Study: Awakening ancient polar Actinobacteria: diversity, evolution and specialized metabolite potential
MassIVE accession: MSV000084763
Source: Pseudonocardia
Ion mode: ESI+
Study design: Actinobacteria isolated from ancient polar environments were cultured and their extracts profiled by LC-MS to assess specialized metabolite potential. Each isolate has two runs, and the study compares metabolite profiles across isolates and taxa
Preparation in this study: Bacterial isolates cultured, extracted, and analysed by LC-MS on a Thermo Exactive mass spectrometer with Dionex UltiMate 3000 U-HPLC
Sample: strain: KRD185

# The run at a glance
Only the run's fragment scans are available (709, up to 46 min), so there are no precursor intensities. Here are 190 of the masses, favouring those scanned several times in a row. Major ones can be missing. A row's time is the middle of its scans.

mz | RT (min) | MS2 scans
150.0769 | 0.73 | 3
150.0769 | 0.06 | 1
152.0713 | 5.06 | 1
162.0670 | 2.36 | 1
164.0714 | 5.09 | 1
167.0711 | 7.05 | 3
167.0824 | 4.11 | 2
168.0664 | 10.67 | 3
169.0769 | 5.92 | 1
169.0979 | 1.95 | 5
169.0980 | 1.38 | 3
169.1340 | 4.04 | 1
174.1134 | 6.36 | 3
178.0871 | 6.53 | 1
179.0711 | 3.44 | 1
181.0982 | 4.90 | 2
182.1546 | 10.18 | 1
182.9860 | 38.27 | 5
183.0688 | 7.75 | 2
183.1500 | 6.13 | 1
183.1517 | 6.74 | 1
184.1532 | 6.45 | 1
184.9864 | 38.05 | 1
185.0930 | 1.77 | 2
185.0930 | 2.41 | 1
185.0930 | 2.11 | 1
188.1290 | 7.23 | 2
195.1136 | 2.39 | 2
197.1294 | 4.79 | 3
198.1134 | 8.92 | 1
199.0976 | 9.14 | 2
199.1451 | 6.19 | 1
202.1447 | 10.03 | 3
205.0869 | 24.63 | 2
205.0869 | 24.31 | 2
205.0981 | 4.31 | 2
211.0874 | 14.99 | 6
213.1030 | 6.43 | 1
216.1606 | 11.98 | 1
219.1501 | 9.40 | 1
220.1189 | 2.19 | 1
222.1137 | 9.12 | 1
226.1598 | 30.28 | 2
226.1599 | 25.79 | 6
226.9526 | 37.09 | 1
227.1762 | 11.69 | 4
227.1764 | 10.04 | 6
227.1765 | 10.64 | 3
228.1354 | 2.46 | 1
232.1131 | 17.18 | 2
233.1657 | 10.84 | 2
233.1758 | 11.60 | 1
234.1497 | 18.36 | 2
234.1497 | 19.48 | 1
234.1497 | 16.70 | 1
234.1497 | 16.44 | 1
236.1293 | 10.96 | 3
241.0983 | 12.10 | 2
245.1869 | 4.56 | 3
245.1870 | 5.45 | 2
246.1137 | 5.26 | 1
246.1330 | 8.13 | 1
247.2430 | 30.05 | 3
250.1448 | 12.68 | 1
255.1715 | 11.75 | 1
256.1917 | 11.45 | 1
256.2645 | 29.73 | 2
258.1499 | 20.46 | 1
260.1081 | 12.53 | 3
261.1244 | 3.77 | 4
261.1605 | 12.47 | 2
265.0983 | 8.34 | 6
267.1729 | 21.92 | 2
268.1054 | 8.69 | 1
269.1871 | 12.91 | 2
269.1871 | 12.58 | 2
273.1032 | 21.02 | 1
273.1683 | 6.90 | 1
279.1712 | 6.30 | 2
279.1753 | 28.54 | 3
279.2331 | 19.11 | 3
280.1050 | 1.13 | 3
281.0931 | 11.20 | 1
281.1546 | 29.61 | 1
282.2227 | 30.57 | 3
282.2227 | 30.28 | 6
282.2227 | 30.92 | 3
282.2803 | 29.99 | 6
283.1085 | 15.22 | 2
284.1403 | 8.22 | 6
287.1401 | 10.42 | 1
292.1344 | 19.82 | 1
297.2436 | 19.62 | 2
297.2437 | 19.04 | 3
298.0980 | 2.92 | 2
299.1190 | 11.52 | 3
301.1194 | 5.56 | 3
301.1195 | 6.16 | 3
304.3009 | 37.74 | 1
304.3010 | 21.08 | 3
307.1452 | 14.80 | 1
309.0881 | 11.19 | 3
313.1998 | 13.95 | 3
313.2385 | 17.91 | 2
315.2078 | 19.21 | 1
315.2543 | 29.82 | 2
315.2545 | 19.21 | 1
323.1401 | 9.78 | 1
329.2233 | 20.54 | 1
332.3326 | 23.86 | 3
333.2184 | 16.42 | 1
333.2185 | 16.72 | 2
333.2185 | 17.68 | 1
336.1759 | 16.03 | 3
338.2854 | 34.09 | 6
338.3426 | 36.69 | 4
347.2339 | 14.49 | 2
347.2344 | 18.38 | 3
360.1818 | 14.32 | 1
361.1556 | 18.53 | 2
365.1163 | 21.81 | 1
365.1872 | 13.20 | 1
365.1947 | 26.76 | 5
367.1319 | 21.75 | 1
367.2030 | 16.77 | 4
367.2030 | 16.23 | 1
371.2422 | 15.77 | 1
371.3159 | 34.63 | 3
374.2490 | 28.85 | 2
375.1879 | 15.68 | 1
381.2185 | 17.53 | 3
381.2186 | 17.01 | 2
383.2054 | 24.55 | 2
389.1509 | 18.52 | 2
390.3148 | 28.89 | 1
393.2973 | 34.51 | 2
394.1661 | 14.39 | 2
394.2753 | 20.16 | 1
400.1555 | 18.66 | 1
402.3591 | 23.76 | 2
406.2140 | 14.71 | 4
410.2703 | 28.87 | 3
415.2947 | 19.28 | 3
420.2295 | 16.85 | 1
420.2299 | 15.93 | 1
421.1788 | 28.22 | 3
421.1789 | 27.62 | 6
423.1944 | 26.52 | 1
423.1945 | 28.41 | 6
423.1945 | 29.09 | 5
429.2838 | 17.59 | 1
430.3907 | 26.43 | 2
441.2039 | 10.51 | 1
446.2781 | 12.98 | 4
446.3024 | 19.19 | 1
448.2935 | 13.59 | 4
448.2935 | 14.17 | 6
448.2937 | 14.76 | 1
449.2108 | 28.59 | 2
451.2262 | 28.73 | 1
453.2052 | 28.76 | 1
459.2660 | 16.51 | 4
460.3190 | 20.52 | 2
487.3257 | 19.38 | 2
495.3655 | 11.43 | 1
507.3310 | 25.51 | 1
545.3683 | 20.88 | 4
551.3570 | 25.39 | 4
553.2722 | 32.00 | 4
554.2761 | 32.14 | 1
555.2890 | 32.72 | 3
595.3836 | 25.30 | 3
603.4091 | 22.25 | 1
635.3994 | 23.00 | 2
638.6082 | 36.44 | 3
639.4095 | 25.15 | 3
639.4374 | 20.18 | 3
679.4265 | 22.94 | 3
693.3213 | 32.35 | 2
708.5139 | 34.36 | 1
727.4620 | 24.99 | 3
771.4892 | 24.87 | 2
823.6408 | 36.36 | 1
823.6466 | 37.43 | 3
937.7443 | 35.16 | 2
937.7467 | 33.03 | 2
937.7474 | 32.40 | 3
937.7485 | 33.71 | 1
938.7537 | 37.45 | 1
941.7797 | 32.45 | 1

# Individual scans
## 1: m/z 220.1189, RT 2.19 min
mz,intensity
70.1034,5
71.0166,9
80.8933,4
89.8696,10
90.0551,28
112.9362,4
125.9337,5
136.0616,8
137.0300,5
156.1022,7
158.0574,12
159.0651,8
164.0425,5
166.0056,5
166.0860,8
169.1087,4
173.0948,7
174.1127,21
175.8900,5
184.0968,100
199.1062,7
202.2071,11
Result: Tentatively pantothenic acid, CC(C)(CO)C(O)C(=O)NCCC(=O)O or a related isomer (C9H17NO5, [M+H]+). Estimated probability 0.65.
Chance of each structure for C9H17NO5 [M+H]+: pantothenic acid, CC(C)(CO)C(O)C(=O)NCCC(=O)O (0.49) | 2-[(2,4-dihydroxy-3,3-dimethylbutanoyl)amino]propanoic acid, CC(NC(=O)C(O)C(C)(C)CO)C(=O)O (0.03) | not listed (0.48)
Assigned peaks: 90.0551 C3H8NO2+ loss of C6H10O3 | 136.0616 C4H10NO4+ loss of C5H8O | 156.1022 C8H14NO2+ loss of CH2O2 + H2O | 159.0651 C7H11O4+ loss of C2H7NO | 166.0860 C9H12NO2+ loss of 3 H2O | 174.1127 C8H16NO3+ loss of CH2O2 | 184.0968 C9H14NO3+ loss of 2 H2O

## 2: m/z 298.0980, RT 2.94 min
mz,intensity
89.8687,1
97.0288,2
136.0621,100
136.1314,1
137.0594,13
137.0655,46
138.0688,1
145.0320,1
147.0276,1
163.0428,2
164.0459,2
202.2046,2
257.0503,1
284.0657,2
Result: [M+H]+ of C11H15N5O3S, probably 5'-methylthioadenosine, CSCC1OC(n2cnc3c(N)ncnc32)C(O)C1O. Estimated probability 0.90. Class: 5'-deoxyribonucleosides.
Chance of each structure for C11H15N5O3S [M+H]+: 5'-methylthioadenosine, CSCC1OC(n2cnc3c(N)ncnc32)C(O)C1O (0.90) | not listed (0.10)
Assigned peaks: 136.0621 C5H6N5+ protonated adenine | 137.0594 C8H9O2+ loss of C3H7N5OS

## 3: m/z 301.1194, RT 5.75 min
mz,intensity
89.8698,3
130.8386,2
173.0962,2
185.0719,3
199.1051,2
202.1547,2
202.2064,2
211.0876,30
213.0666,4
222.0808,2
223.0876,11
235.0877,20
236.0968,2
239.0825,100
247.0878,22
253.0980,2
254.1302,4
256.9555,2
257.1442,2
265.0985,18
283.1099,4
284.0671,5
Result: [M+H]+ of C16H16N2O4; best candidate, uncertain: 3,4,5-trihydroxy-1-(9H-pyrido[3,4-b]indol-1-yl)pentan-1-one, O=C(CC(O)C(O)CO)c1nccc2c1[nH]c1ccccc12. Estimated probability 0.53. Class: Harmala alkaloids.
Chance of each structure for C16H16N2O4 [M+H]+: 3,4,5-trihydroxy-1-(9H-pyrido[3,4-b]indol-1-yl)pentan-1-one, O=C(CC(O)C(O)CO)c1nccc2c1[nH]c1ccccc12 (0.53) | 3,4,5-trihydroxy-2-(9H-pyrido[3,4-b]indol-1-yl)pentanal, O=CC(c1nccc2c1[nH]c1ccccc12)C(O)C(O)CO (0.08) | not listed (0.39)
Assigned peaks: 211.0876 C13H11N2O+ loss of C3H6O3 | 223.0876 C14H11N2O+ loss of C2H6O3 | 235.0877 C15H11N2O+ | 239.0825 C14H11N2O2+ loss of C2H6O2 | 247.0878 C16H11N2O+ loss of 3 H2O | 265.0985 C16H13N2O2+ loss of 2 H2O

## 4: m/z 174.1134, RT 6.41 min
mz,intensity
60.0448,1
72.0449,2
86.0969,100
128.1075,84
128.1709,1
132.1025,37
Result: Tentatively N-acetyl-l-leucine, CC(=O)NC(CC(C)C)C(=O)O or a related isomer (C8H15NO3, [M+H]+). Estimated probability 0.63. Class: Carboxylic acids and derivatives.
Assigned peaks: 86.0969 C5H12N+ loss of C3H4O3 | 128.1075 C7H14NO+ loss of CH2O2 | 132.1025 C6H14NO2+ loss of C2H2O

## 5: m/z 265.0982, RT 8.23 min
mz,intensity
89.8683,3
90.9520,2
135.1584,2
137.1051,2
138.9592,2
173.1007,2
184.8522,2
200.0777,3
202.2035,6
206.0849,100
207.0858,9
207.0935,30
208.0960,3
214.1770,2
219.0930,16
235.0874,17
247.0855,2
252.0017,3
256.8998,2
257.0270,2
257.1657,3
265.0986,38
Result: Ion C16H13N2O2+, likely [M+H]+ of C16H12N2O2; structure open. A better scan would help confirm this. Estimated probability 0.84.
Assigned peaks: 206.0849 C14H10N2+• | 219.0930 C15H11N2+ loss of CH2O2 | 235.0874 C15H11N2O+ loss of CH2O | 265.0986 precursor

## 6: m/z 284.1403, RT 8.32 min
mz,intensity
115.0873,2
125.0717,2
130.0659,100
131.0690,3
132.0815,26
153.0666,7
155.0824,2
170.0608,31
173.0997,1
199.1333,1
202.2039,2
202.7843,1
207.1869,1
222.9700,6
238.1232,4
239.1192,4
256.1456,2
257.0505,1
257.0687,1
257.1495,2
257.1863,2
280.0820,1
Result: [M+H]+ of C16H17N3O2. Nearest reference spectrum cyclo(L-Trp-L-Pro), O=C1C(Cc2c[nH]c3ccccc23)NC(=O)C2CCCN12; the fit is partial, so an isomer is as likely. Belongs to Organic acids and derivatives / Carboxylic acids and derivatives.
Assigned peaks: 115.0873 C5H11N2O+ loss of C11H7NO | 125.0717 C6H9N2O+ loss of C10H9NO | 130.0659 C9H8N+ loss of C7H10N2O2 | 132.0815 C9H10N+ loss of C7H8N2O2 | 153.0666 C7H9N2O2+ loss of C9H9N | 155.0824 C7H11N2O2+ loss of C9H7N | 170.0608 C11H8NO+ loss of C5H10N2O | 239.1192 C15H15N2O+ loss of CH3NO

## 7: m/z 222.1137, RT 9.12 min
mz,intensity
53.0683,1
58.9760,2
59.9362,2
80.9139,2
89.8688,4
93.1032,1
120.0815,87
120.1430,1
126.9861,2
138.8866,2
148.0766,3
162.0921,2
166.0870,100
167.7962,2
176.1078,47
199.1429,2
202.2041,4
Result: [M+H]+ of C12H15NO3, probably 3-phenyl-2-(propanoylamino)propanoic acid, CCC(=O)NC(Cc1ccccc1)C(=O)O. Estimated probability 0.73. Class: Carboxylic acids and derivatives.
Chance of each structure for C12H15NO3 [M+H]+: 3-phenyl-2-(propanoylamino)propanoic acid, CCC(=O)NC(Cc1ccccc1)C(=O)O (0.73) | not listed (0.27)
Assigned peaks: 120.0815 C8H10N+ phenylalanine immonium | 166.0870 C9H12NO2+ loss of C3H4O | 176.1078 C11H14NO+ loss of CH2O2

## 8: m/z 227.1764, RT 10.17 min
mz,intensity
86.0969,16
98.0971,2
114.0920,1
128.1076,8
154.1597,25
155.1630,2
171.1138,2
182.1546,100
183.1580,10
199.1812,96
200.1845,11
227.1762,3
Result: Ion C12H23N2O2+, likely [M+H]+ of C12H22N2O2; structure open. Estimated probability 0.99. Class: Carboxylic acids and derivatives.
Chance of each structure for C12H22N2O2 [M+H]+: Cyclo(L-leucyl-leucyl), CC(C)CC1NC(=O)C(CC(C)C)NC1=O (0.28) | Cyclo-(Leu-Ile), CCC(C)C1N=C(O)C(CC(C)C)N=C1O (0.14) | cyclo(L-isoleucyl-isoleucyl), CCC(C)C1NC(=O)C(C(C)CC)NC1=O (0.07) | not listed (0.51)
Assigned peaks: 86.0969 C5H12N+ loss of C7H11NO2 | 128.1076 C7H14NO+ loss of C5H9NO | 154.1597 C10H20N+ loss of C2H3NO2 | 182.1546 C11H20NO+ loss of CH3NO | 199.1812 C11H23N2O+ loss of CO | 227.1762 precursor

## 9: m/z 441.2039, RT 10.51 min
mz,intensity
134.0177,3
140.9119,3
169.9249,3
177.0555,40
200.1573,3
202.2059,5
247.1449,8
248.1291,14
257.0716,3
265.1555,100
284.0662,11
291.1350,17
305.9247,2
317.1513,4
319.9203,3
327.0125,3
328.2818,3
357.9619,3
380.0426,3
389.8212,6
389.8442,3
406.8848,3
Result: [M+H]+ of C24H28N2O6; best candidate, uncertain: Diferuloyl putrescine, COc1cc(C=CC(=O)NCCCCNC(=O)C=Cc2ccc(O)c(OC)c2)ccc1O. Estimated probability 0.55. Class: Cinnamic acids and derivatives.
Chance of each structure for C24H28N2O6 [M+H]+: Diferuloyl putrescine, COc1cc(C=CC(=O)NCCCCNC(=O)C=Cc2ccc(O)c(OC)c2)ccc1O (0.55) | COc1ccc(C=CC(=O)NCCCCNC(=O)C=Cc2ccc(OC)c(O)c2)cc1O (0.04) | not listed (0.41)
Assigned peaks: 177.0555 C10H9O3+ | 247.1449 C14H19N2O2+ loss of C10H10O4 | 248.1291 C14H18NO3+ loss of C10H11NO3 | 265.1555 C14H21N2O3+ loss of C10H8O3 | 291.1350 C15H19N2O4+ loss of C9H10O2 | 317.1513 C17H21N2O4+ loss of C7H8O2

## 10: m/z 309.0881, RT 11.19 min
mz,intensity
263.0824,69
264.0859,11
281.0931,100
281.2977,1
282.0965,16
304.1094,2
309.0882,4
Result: [M+H]+ of C17H12N2O4, probably Flazin, O=C(O)c1cc2c([nH]c3ccccc32)c(-c2ccc(CO)o2)n1. Estimated probability 0.76.
Chance of each structure for C17H12N2O4 [M+H]+: Flazin, O=C(O)c1cc2c([nH]c3ccccc32)c(-c2ccc(CO)o2)n1 (0.76) | not listed (0.24)
Assigned peaks: 263.0824 C16H11N2O2+ loss of CH2O2 | 281.0931 C16H13N2O3+ loss of CO | 309.0882 precursor

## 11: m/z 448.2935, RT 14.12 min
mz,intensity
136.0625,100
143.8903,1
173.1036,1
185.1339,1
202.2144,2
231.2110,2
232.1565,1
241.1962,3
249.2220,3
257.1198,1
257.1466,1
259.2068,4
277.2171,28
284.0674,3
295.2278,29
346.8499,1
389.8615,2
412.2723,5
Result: Ion C23H38N5O4+, likely [M+H]+ of C23H37N5O4; structure open. Estimated probability 0.76.
Assigned peaks: 136.0625 C5H6N5+ | 277.2171 C18H29O2+ loss of C5H9N5O2 | 295.2278 C18H31O3+ loss of C5H7N5O | 412.2723 C23H34N5O2+ loss of 2 H2O

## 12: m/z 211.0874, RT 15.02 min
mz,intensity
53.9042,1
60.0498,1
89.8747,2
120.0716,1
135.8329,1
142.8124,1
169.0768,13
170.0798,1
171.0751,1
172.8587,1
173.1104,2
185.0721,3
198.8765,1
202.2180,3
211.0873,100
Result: Ion C13H11N2O+, likely [M+H]+ of C13H10N2O; structure open. Estimated probability 0.89.
Chance of each structure for C13H10N2O [M+H]+: 1-acetyl beta carboline, CC(=O)c1nccc2c1[nH]c1ccccc12 (0.12) | 1-(9H-pyrido[3,4-b]indol-3-yl)ethanone, CC(=O)c1cc2c(cn1)[nH]c1ccccc12 (0.06) | 1-pyrido[4,3-b]indol-5-ylethanone, CC(=O)n1c2ccccc2c2cnccc21 (0.04) | not listed (0.78)
Assigned peaks: 169.0768 C11H9N2+ loss of C2H2O | 185.0721 C11H9N2O+ loss of C2H2 | 211.0873 precursor

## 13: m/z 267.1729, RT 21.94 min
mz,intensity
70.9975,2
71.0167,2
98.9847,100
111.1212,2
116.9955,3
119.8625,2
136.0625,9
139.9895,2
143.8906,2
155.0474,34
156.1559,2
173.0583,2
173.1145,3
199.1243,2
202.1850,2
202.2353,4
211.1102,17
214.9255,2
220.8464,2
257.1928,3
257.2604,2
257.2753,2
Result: [M+H]+ of C12H27O4P, probably Tributyl phosphate, CCCCOP(=O)(OCCCC)OCCCC. Estimated probability 0.73. Class: Organic phosphoric acids and derivatives. A better scan would help confirm this.
Chance of each structure for C12H27O4P [M+H]+: Tributyl phosphate, CCCCOP(=O)(OCCCC)OCCCC (0.73) | Triisobutyl phosphate, CC(C)COP(=O)(OCC(C)C)OCC(C)C (0.05) | not listed (0.22)
Assigned peaks: 98.9847 H4O4P+ loss of C12H24 | 155.0474 C4H12O4P+ loss of C8H16 | 211.1102 C8H20O4P+ loss of C4H8

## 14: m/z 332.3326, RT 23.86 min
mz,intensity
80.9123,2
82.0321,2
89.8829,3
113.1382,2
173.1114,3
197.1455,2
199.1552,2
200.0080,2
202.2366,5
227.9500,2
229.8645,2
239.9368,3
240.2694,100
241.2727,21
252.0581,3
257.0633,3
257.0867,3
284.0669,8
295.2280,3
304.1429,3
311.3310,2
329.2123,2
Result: [M]+ of C23H42N; probably Benzyl-dimethyl-tetradecylammonium, CCCCCCCCCCCCCC[N+](C)(C)Cc1ccccc1 or a near isomer. Estimated probability 0.86. Class: Benzene and substituted derivatives. A better scan would help confirm this.
Assigned peaks: 240.2694 C16H34N+ loss of C7H8

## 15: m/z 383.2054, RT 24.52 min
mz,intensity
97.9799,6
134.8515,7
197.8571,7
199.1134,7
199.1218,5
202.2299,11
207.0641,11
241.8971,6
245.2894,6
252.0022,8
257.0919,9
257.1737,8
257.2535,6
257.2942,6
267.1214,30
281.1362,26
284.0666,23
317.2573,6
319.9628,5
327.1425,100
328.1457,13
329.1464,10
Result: [M+Na]+ of C18H32O7, probably Tributyl citrate, CCCCOC(=O)CC(O)(CC(=O)OCCCC)C(=O)OCCCC. Estimated probability 0.84. Class: Carboxylic acids and derivatives.
Chance of each structure for C18H32O7 [M+Na]+: Tributyl citrate, CCCCOC(=O)CC(O)(CC(=O)OCCCC)C(=O)OCCCC (0.84) | C#CCOCCOCCOCCOCCOCCC(=O)OC(C)(C)C (0.04) | not listed (0.12)
Assigned peaks: 207.0641 C9H12NaO4+ loss of C9H20O3 | 257.1737 C12H26NaO4+ loss of C6H6O3 | 267.1214 C12H20NaO5+ loss of C6H12O2 | 281.1362 C13H22NaO5+ loss of C5H10O2 | 327.1425 C14H24NaO7+ loss of C4H8

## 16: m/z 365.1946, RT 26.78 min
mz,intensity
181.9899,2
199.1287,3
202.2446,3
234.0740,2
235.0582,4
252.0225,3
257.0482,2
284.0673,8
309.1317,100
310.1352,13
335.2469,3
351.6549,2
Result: Ion C18H30NaO6+, likely [M+Na]+ of C18H30O6; structure open. Estimated probability 0.96.
Chance of each structure for C18H30O6 [M+Na]+: tributyl (Z)-prop-1-ene-1,2,3-tricarboxylate, CCCCOC(=O)C=C(CC(=O)OCCCC)C(=O)OCCCC (0.32) | tris(2-methylpropyl) (E)-prop-1-ene-1,2,3-tricarboxylate, CC(C)COC(=O)C=C(CC(=O)OCC(C)C)C(=O)OCC(C)C (0.08) | tributyl cyclopropane-1,2,3-tricarboxylate, CCCCOC(=O)C1C(C(=O)OCCCC)C1C(=O)OCCCC (0.07) | tris(2-methylpropyl) cyclopropane-1,2,3-tricarboxylate, CC(C)COC(=O)C1C(C(=O)OCC(C)C)C1C(=O)OCC(C)C (0.03) | not listed (0.50)
Assigned peaks: 235.0582 C10H12NaO5+ loss of C8H18O | 309.1317 C14H22NaO6+ loss of C4H8

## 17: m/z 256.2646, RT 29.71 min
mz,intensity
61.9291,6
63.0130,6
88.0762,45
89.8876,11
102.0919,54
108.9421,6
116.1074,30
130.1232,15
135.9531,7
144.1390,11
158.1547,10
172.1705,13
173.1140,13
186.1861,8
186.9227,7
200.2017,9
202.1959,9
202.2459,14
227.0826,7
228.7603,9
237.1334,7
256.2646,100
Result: Tentatively amylamine-C11:0, CCCCCCCCCCC(=O)NCCCCC or a related isomer (C16H33NO, [M+H]+). Estimated probability 0.69. Class: Fatty Acyls.
Assigned peaks: 88.0762 C4H10NO+ loss of C12H24 | 102.0919 C5H12NO+ loss of C11H22 | 116.1074 C6H14NO+ loss of C10H20 | 130.1232 C7H16NO+ loss of C9H18 | 144.1390 C8H18NO+ loss of C8H16 | 158.1547 C9H20NO+ loss of C7H14 | 172.1705 C10H22NO+ loss of C6H12 | 186.1861 C11H24NO+ loss of C5H10 | 200.2017 C12H26NO+ loss of C4H8 | 256.2646 precursor

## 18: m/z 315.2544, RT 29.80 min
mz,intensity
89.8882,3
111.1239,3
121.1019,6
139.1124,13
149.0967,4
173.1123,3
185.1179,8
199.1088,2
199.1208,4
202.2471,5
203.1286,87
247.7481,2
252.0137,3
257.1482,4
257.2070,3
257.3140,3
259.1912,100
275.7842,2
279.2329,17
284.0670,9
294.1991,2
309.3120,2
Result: [M+H]+ of C18H34O4, probably Dibutyl sebacate, CCCCOC(=O)CCCCCCCCC(=O)OCCCC. Estimated probability 0.83. Class: Fatty Acyls.
Chance of each structure for C18H34O4 [M+H]+: Dibutyl sebacate, CCCCOC(=O)CCCCCCCCC(=O)OCCCC (0.83) | not listed (0.17)
Assigned peaks: 121.1019 C9H13+ | 139.1124 C9H15O+ loss of C9H20O3 | 185.1179 C10H17O3+ loss of C8H18O | 203.1286 C10H19O4+ loss of C8H16 | 259.1912 C14H27O4+ loss of C4H8 | 279.2329 C18H31O2+ loss of 2 H2O

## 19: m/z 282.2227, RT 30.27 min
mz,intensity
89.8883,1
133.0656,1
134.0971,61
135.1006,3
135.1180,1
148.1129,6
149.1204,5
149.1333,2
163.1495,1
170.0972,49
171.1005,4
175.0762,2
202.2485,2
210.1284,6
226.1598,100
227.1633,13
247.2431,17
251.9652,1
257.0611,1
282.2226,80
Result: Ion C20H28N+, likely [M+H]+ of C20H27N; structure open. Estimated probability 1.00. Class: Benzene and substituted derivatives.
Chance of each structure for C20H27N [M+H]+: DBDPA, CC(C)(C)c1ccc(Nc2ccc(C(C)(C)C)cc2)cc1 (0.29) | not listed (0.71)
Assigned peaks: 134.0971 C9H12N+ loss of C11H16 | 148.1129 C10H14N+ loss of C10H14 | 170.0972 C12H12N+ loss of C8H16 | 210.1284 C15H16N+ loss of C5H12 | 226.1598 C16H20N+ loss of C4H8 | 282.2226 precursor

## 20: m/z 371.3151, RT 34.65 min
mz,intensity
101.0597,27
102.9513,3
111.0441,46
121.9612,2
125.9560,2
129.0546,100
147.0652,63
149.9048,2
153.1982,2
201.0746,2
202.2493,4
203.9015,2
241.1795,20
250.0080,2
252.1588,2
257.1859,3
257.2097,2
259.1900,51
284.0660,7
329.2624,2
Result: Level 3: C22H42O4 | [M+H]+ | Di(2-ethylhexyl) adipate or isomer | CCCCC(CC)COC(=O)CCCCC(=O)OCC(CC)CCCC. Class: Fatty Acyls.
Assigned peaks: 101.0597 C5H9O2+ | 111.0441 C6H7O2+ | 129.0546 C6H9O3+ | 147.0652 C6H11O4+ | 241.1795 C14H25O3+ loss of C8H18O | 259.1900 C14H27O4+ loss of C8H16

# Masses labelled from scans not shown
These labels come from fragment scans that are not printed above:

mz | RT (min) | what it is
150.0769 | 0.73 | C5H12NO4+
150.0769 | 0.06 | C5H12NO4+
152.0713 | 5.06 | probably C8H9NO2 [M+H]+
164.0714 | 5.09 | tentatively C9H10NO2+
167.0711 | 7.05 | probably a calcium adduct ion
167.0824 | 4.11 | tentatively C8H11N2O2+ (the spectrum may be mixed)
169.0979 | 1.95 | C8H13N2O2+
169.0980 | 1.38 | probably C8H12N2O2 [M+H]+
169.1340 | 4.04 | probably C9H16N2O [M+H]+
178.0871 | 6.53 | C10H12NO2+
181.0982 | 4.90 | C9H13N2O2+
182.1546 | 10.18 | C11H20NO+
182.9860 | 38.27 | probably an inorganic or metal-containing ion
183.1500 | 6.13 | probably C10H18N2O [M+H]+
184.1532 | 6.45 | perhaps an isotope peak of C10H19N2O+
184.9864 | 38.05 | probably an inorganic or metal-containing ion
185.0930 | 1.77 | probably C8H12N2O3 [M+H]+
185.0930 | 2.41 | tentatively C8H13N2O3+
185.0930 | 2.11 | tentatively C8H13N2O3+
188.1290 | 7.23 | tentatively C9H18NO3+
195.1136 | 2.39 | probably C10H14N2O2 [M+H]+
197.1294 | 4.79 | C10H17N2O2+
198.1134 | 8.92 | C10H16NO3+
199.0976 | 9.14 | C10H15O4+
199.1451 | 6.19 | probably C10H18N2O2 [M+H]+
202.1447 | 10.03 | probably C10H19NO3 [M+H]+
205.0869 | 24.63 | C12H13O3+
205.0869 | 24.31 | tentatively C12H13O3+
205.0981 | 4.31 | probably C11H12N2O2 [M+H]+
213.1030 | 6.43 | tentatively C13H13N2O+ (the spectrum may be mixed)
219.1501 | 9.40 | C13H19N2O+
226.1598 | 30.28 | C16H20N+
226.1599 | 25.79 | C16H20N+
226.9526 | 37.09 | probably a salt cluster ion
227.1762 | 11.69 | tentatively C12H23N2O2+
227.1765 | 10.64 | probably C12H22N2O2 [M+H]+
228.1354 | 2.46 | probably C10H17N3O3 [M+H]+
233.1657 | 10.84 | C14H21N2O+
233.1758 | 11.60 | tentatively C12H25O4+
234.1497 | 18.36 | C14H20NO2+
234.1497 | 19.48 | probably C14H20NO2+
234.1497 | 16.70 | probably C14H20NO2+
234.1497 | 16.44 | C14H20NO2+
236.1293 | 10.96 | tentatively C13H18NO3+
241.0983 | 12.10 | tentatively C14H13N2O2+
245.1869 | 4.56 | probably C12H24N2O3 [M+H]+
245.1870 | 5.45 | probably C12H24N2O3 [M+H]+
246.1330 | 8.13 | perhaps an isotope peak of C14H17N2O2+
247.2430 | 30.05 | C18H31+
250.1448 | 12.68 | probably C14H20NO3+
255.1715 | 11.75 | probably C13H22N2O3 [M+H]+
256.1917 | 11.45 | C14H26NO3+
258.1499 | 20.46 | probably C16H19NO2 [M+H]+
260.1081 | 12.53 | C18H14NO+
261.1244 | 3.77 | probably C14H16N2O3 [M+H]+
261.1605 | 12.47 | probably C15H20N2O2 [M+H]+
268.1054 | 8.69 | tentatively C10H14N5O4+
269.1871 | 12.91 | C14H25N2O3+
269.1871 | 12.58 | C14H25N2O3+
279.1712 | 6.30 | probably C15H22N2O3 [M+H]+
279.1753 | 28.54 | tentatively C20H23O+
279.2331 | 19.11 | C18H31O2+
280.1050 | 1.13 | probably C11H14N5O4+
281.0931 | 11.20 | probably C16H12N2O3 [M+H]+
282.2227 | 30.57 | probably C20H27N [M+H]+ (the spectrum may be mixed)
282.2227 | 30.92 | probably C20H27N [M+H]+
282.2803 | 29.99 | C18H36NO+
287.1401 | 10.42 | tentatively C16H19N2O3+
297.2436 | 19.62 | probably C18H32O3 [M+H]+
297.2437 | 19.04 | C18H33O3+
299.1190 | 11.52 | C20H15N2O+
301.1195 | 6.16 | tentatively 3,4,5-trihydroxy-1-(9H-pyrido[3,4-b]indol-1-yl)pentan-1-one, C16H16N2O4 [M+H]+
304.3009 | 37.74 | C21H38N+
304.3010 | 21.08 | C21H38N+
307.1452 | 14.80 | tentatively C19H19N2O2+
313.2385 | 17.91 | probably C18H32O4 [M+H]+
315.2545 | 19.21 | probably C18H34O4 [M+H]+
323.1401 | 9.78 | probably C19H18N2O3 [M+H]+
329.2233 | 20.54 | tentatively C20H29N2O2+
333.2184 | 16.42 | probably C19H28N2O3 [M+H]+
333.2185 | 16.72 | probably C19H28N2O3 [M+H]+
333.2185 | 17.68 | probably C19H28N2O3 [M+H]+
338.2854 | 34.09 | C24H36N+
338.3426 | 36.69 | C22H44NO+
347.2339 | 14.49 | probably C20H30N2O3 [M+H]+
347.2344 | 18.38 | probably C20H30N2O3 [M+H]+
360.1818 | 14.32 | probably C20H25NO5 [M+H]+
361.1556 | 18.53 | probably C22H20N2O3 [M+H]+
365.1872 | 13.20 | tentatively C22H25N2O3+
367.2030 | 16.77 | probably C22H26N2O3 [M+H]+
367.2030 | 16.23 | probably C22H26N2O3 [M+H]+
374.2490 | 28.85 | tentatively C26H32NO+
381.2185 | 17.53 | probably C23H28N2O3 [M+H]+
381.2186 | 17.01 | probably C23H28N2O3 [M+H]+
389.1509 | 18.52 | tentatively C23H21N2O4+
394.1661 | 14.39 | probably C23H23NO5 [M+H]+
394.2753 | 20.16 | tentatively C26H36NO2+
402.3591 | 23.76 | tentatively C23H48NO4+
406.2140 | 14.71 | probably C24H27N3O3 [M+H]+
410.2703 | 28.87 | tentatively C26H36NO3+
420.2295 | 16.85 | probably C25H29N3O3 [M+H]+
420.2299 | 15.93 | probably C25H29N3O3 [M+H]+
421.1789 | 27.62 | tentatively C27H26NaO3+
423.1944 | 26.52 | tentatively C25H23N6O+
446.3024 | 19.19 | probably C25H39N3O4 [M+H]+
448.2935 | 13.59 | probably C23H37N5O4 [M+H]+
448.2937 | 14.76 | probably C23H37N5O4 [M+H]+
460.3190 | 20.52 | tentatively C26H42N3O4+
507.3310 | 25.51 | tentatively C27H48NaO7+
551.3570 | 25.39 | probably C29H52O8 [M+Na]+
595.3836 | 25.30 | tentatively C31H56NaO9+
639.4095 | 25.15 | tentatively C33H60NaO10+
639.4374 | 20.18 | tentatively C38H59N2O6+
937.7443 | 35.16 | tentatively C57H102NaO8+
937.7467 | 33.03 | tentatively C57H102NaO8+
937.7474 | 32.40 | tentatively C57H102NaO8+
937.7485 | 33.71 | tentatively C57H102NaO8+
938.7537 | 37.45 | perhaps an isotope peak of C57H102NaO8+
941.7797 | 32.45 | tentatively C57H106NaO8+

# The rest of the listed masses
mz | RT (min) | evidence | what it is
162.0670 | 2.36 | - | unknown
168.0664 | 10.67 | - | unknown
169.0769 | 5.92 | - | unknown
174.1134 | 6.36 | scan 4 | tentatively N-acetyl-l-leucine or an isomer, C8H15NO3 [M+H]+
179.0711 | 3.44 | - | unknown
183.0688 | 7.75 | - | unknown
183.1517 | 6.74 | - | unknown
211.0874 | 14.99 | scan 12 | probably C13H10N2O [M+H]+
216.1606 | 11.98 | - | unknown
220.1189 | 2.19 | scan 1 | tentatively pantothenic acid or an isomer, C9H17NO5 [M+H]+
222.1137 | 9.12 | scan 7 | likely 3-phenyl-2-(propanoylamino)propanoic acid, C12H15NO3 [M+H]+
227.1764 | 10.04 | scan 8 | probably C12H22N2O2 [M+H]+
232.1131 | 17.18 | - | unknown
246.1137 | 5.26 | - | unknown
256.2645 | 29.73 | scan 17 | tentatively amylamine-C11:0 or an isomer, C16H33NO [M+H]+
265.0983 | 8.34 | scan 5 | probably C16H12N2O2 [M+H]+
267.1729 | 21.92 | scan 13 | likely Tributyl phosphate, C12H27O4P [M+H]+, usually a lab contaminant
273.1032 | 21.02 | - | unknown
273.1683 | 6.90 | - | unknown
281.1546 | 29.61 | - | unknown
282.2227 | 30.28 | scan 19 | probably C20H27N [M+H]+
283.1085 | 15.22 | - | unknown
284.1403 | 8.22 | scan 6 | tentatively cyclo(L-Trp-L-Pro) or an isomer, C16H17N3O2 [M+H]+
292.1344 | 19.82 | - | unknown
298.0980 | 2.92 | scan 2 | likely 5'-methylthioadenosine, C11H15N5O3S [M+H]+
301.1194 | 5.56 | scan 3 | tentatively 3,4,5-trihydroxy-1-(9H-pyrido[3,4-b]indol-1-yl)pentan-1-one, C16H16N2O4 [M+H]+
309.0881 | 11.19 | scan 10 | likely Flazin, C17H12N2O4 [M+H]+
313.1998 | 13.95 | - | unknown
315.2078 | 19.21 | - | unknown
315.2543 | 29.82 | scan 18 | likely Dibutyl sebacate, C18H34O4 [M+H]+, usually a lab contaminant
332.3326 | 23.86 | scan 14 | likely Benzyl-dimethyl-tetradecylammonium or an isomer, C23H42N [M]+, usually a lab contaminant
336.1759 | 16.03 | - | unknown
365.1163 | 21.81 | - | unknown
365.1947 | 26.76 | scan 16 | probably C18H30O6 [M+Na]+
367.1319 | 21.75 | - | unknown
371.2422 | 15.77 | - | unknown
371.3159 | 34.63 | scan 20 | tentatively Di(2-ethylhexyl) adipate or an isomer, C22H42O4 [M+H]+, usually a lab contaminant
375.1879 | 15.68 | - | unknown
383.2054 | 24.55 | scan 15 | likely Tributyl citrate, C18H32O7 [M+Na]+, usually a lab contaminant
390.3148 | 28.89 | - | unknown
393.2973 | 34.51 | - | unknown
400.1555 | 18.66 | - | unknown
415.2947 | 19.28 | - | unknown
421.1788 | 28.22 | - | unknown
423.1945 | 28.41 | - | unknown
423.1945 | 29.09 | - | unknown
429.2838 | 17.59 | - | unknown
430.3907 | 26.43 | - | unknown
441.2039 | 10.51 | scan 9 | tentatively Diferuloyl putrescine, C24H28N2O6 [M+H]+
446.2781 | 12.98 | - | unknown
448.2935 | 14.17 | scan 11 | probably C23H37N5O4 [M+H]+
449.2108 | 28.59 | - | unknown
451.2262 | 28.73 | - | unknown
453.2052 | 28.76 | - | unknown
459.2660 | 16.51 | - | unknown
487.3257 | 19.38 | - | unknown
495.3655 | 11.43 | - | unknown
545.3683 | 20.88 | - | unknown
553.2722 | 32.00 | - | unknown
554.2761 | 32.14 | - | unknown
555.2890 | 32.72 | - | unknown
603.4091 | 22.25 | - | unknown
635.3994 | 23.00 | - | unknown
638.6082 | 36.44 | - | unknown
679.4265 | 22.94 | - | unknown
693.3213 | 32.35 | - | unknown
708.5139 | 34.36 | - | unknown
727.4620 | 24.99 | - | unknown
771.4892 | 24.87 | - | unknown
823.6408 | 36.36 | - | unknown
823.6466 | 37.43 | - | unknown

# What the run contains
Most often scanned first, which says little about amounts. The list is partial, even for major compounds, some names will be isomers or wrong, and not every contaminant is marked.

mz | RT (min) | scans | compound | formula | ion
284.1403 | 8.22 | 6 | tentatively cyclo(L-Trp-L-Pro) or an isomer | C16H17N3O2 | [M+H]+
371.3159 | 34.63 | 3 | tentatively Di(2-ethylhexyl) adipate or an isomer, usually a lab contaminant | C22H42O4 | [M+H]+
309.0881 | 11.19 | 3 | likely Flazin | C17H12N2O4 | [M+H]+
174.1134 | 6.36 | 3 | tentatively N-acetyl-l-leucine or an isomer | C8H15NO3 | [M+H]+
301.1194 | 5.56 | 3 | tentatively 3,4,5-trihydroxy-1-(9H-pyrido[3,4-b]indol-1-yl)pentan-1-one | C16H16N2O4 | [M+H]+
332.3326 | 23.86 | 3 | likely Benzyl-dimethyl-tetradecylammonium or an isomer, usually a lab contaminant | C23H42N | [M]+
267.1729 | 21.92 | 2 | likely Tributyl phosphate, usually a lab contaminant | C12H27O4P | [M+H]+
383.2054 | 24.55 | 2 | likely Tributyl citrate, usually a lab contaminant | C18H32O7 | [M+Na]+
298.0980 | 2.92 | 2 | likely 5'-methylthioadenosine | C11H15N5O3S | [M+H]+
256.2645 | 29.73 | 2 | tentatively amylamine-C11:0 or an isomer | C16H33NO | [M+H]+
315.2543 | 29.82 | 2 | likely Dibutyl sebacate, usually a lab contaminant | C18H34O4 | [M+H]+
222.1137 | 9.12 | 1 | likely 3-phenyl-2-(propanoylamino)propanoic acid | C12H15NO3 | [M+H]+
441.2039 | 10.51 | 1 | tentatively Diferuloyl putrescine | C24H28N2O6 | [M+H]+
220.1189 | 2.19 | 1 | tentatively pantothenic acid or an isomer | C9H17NO5 | [M+H]+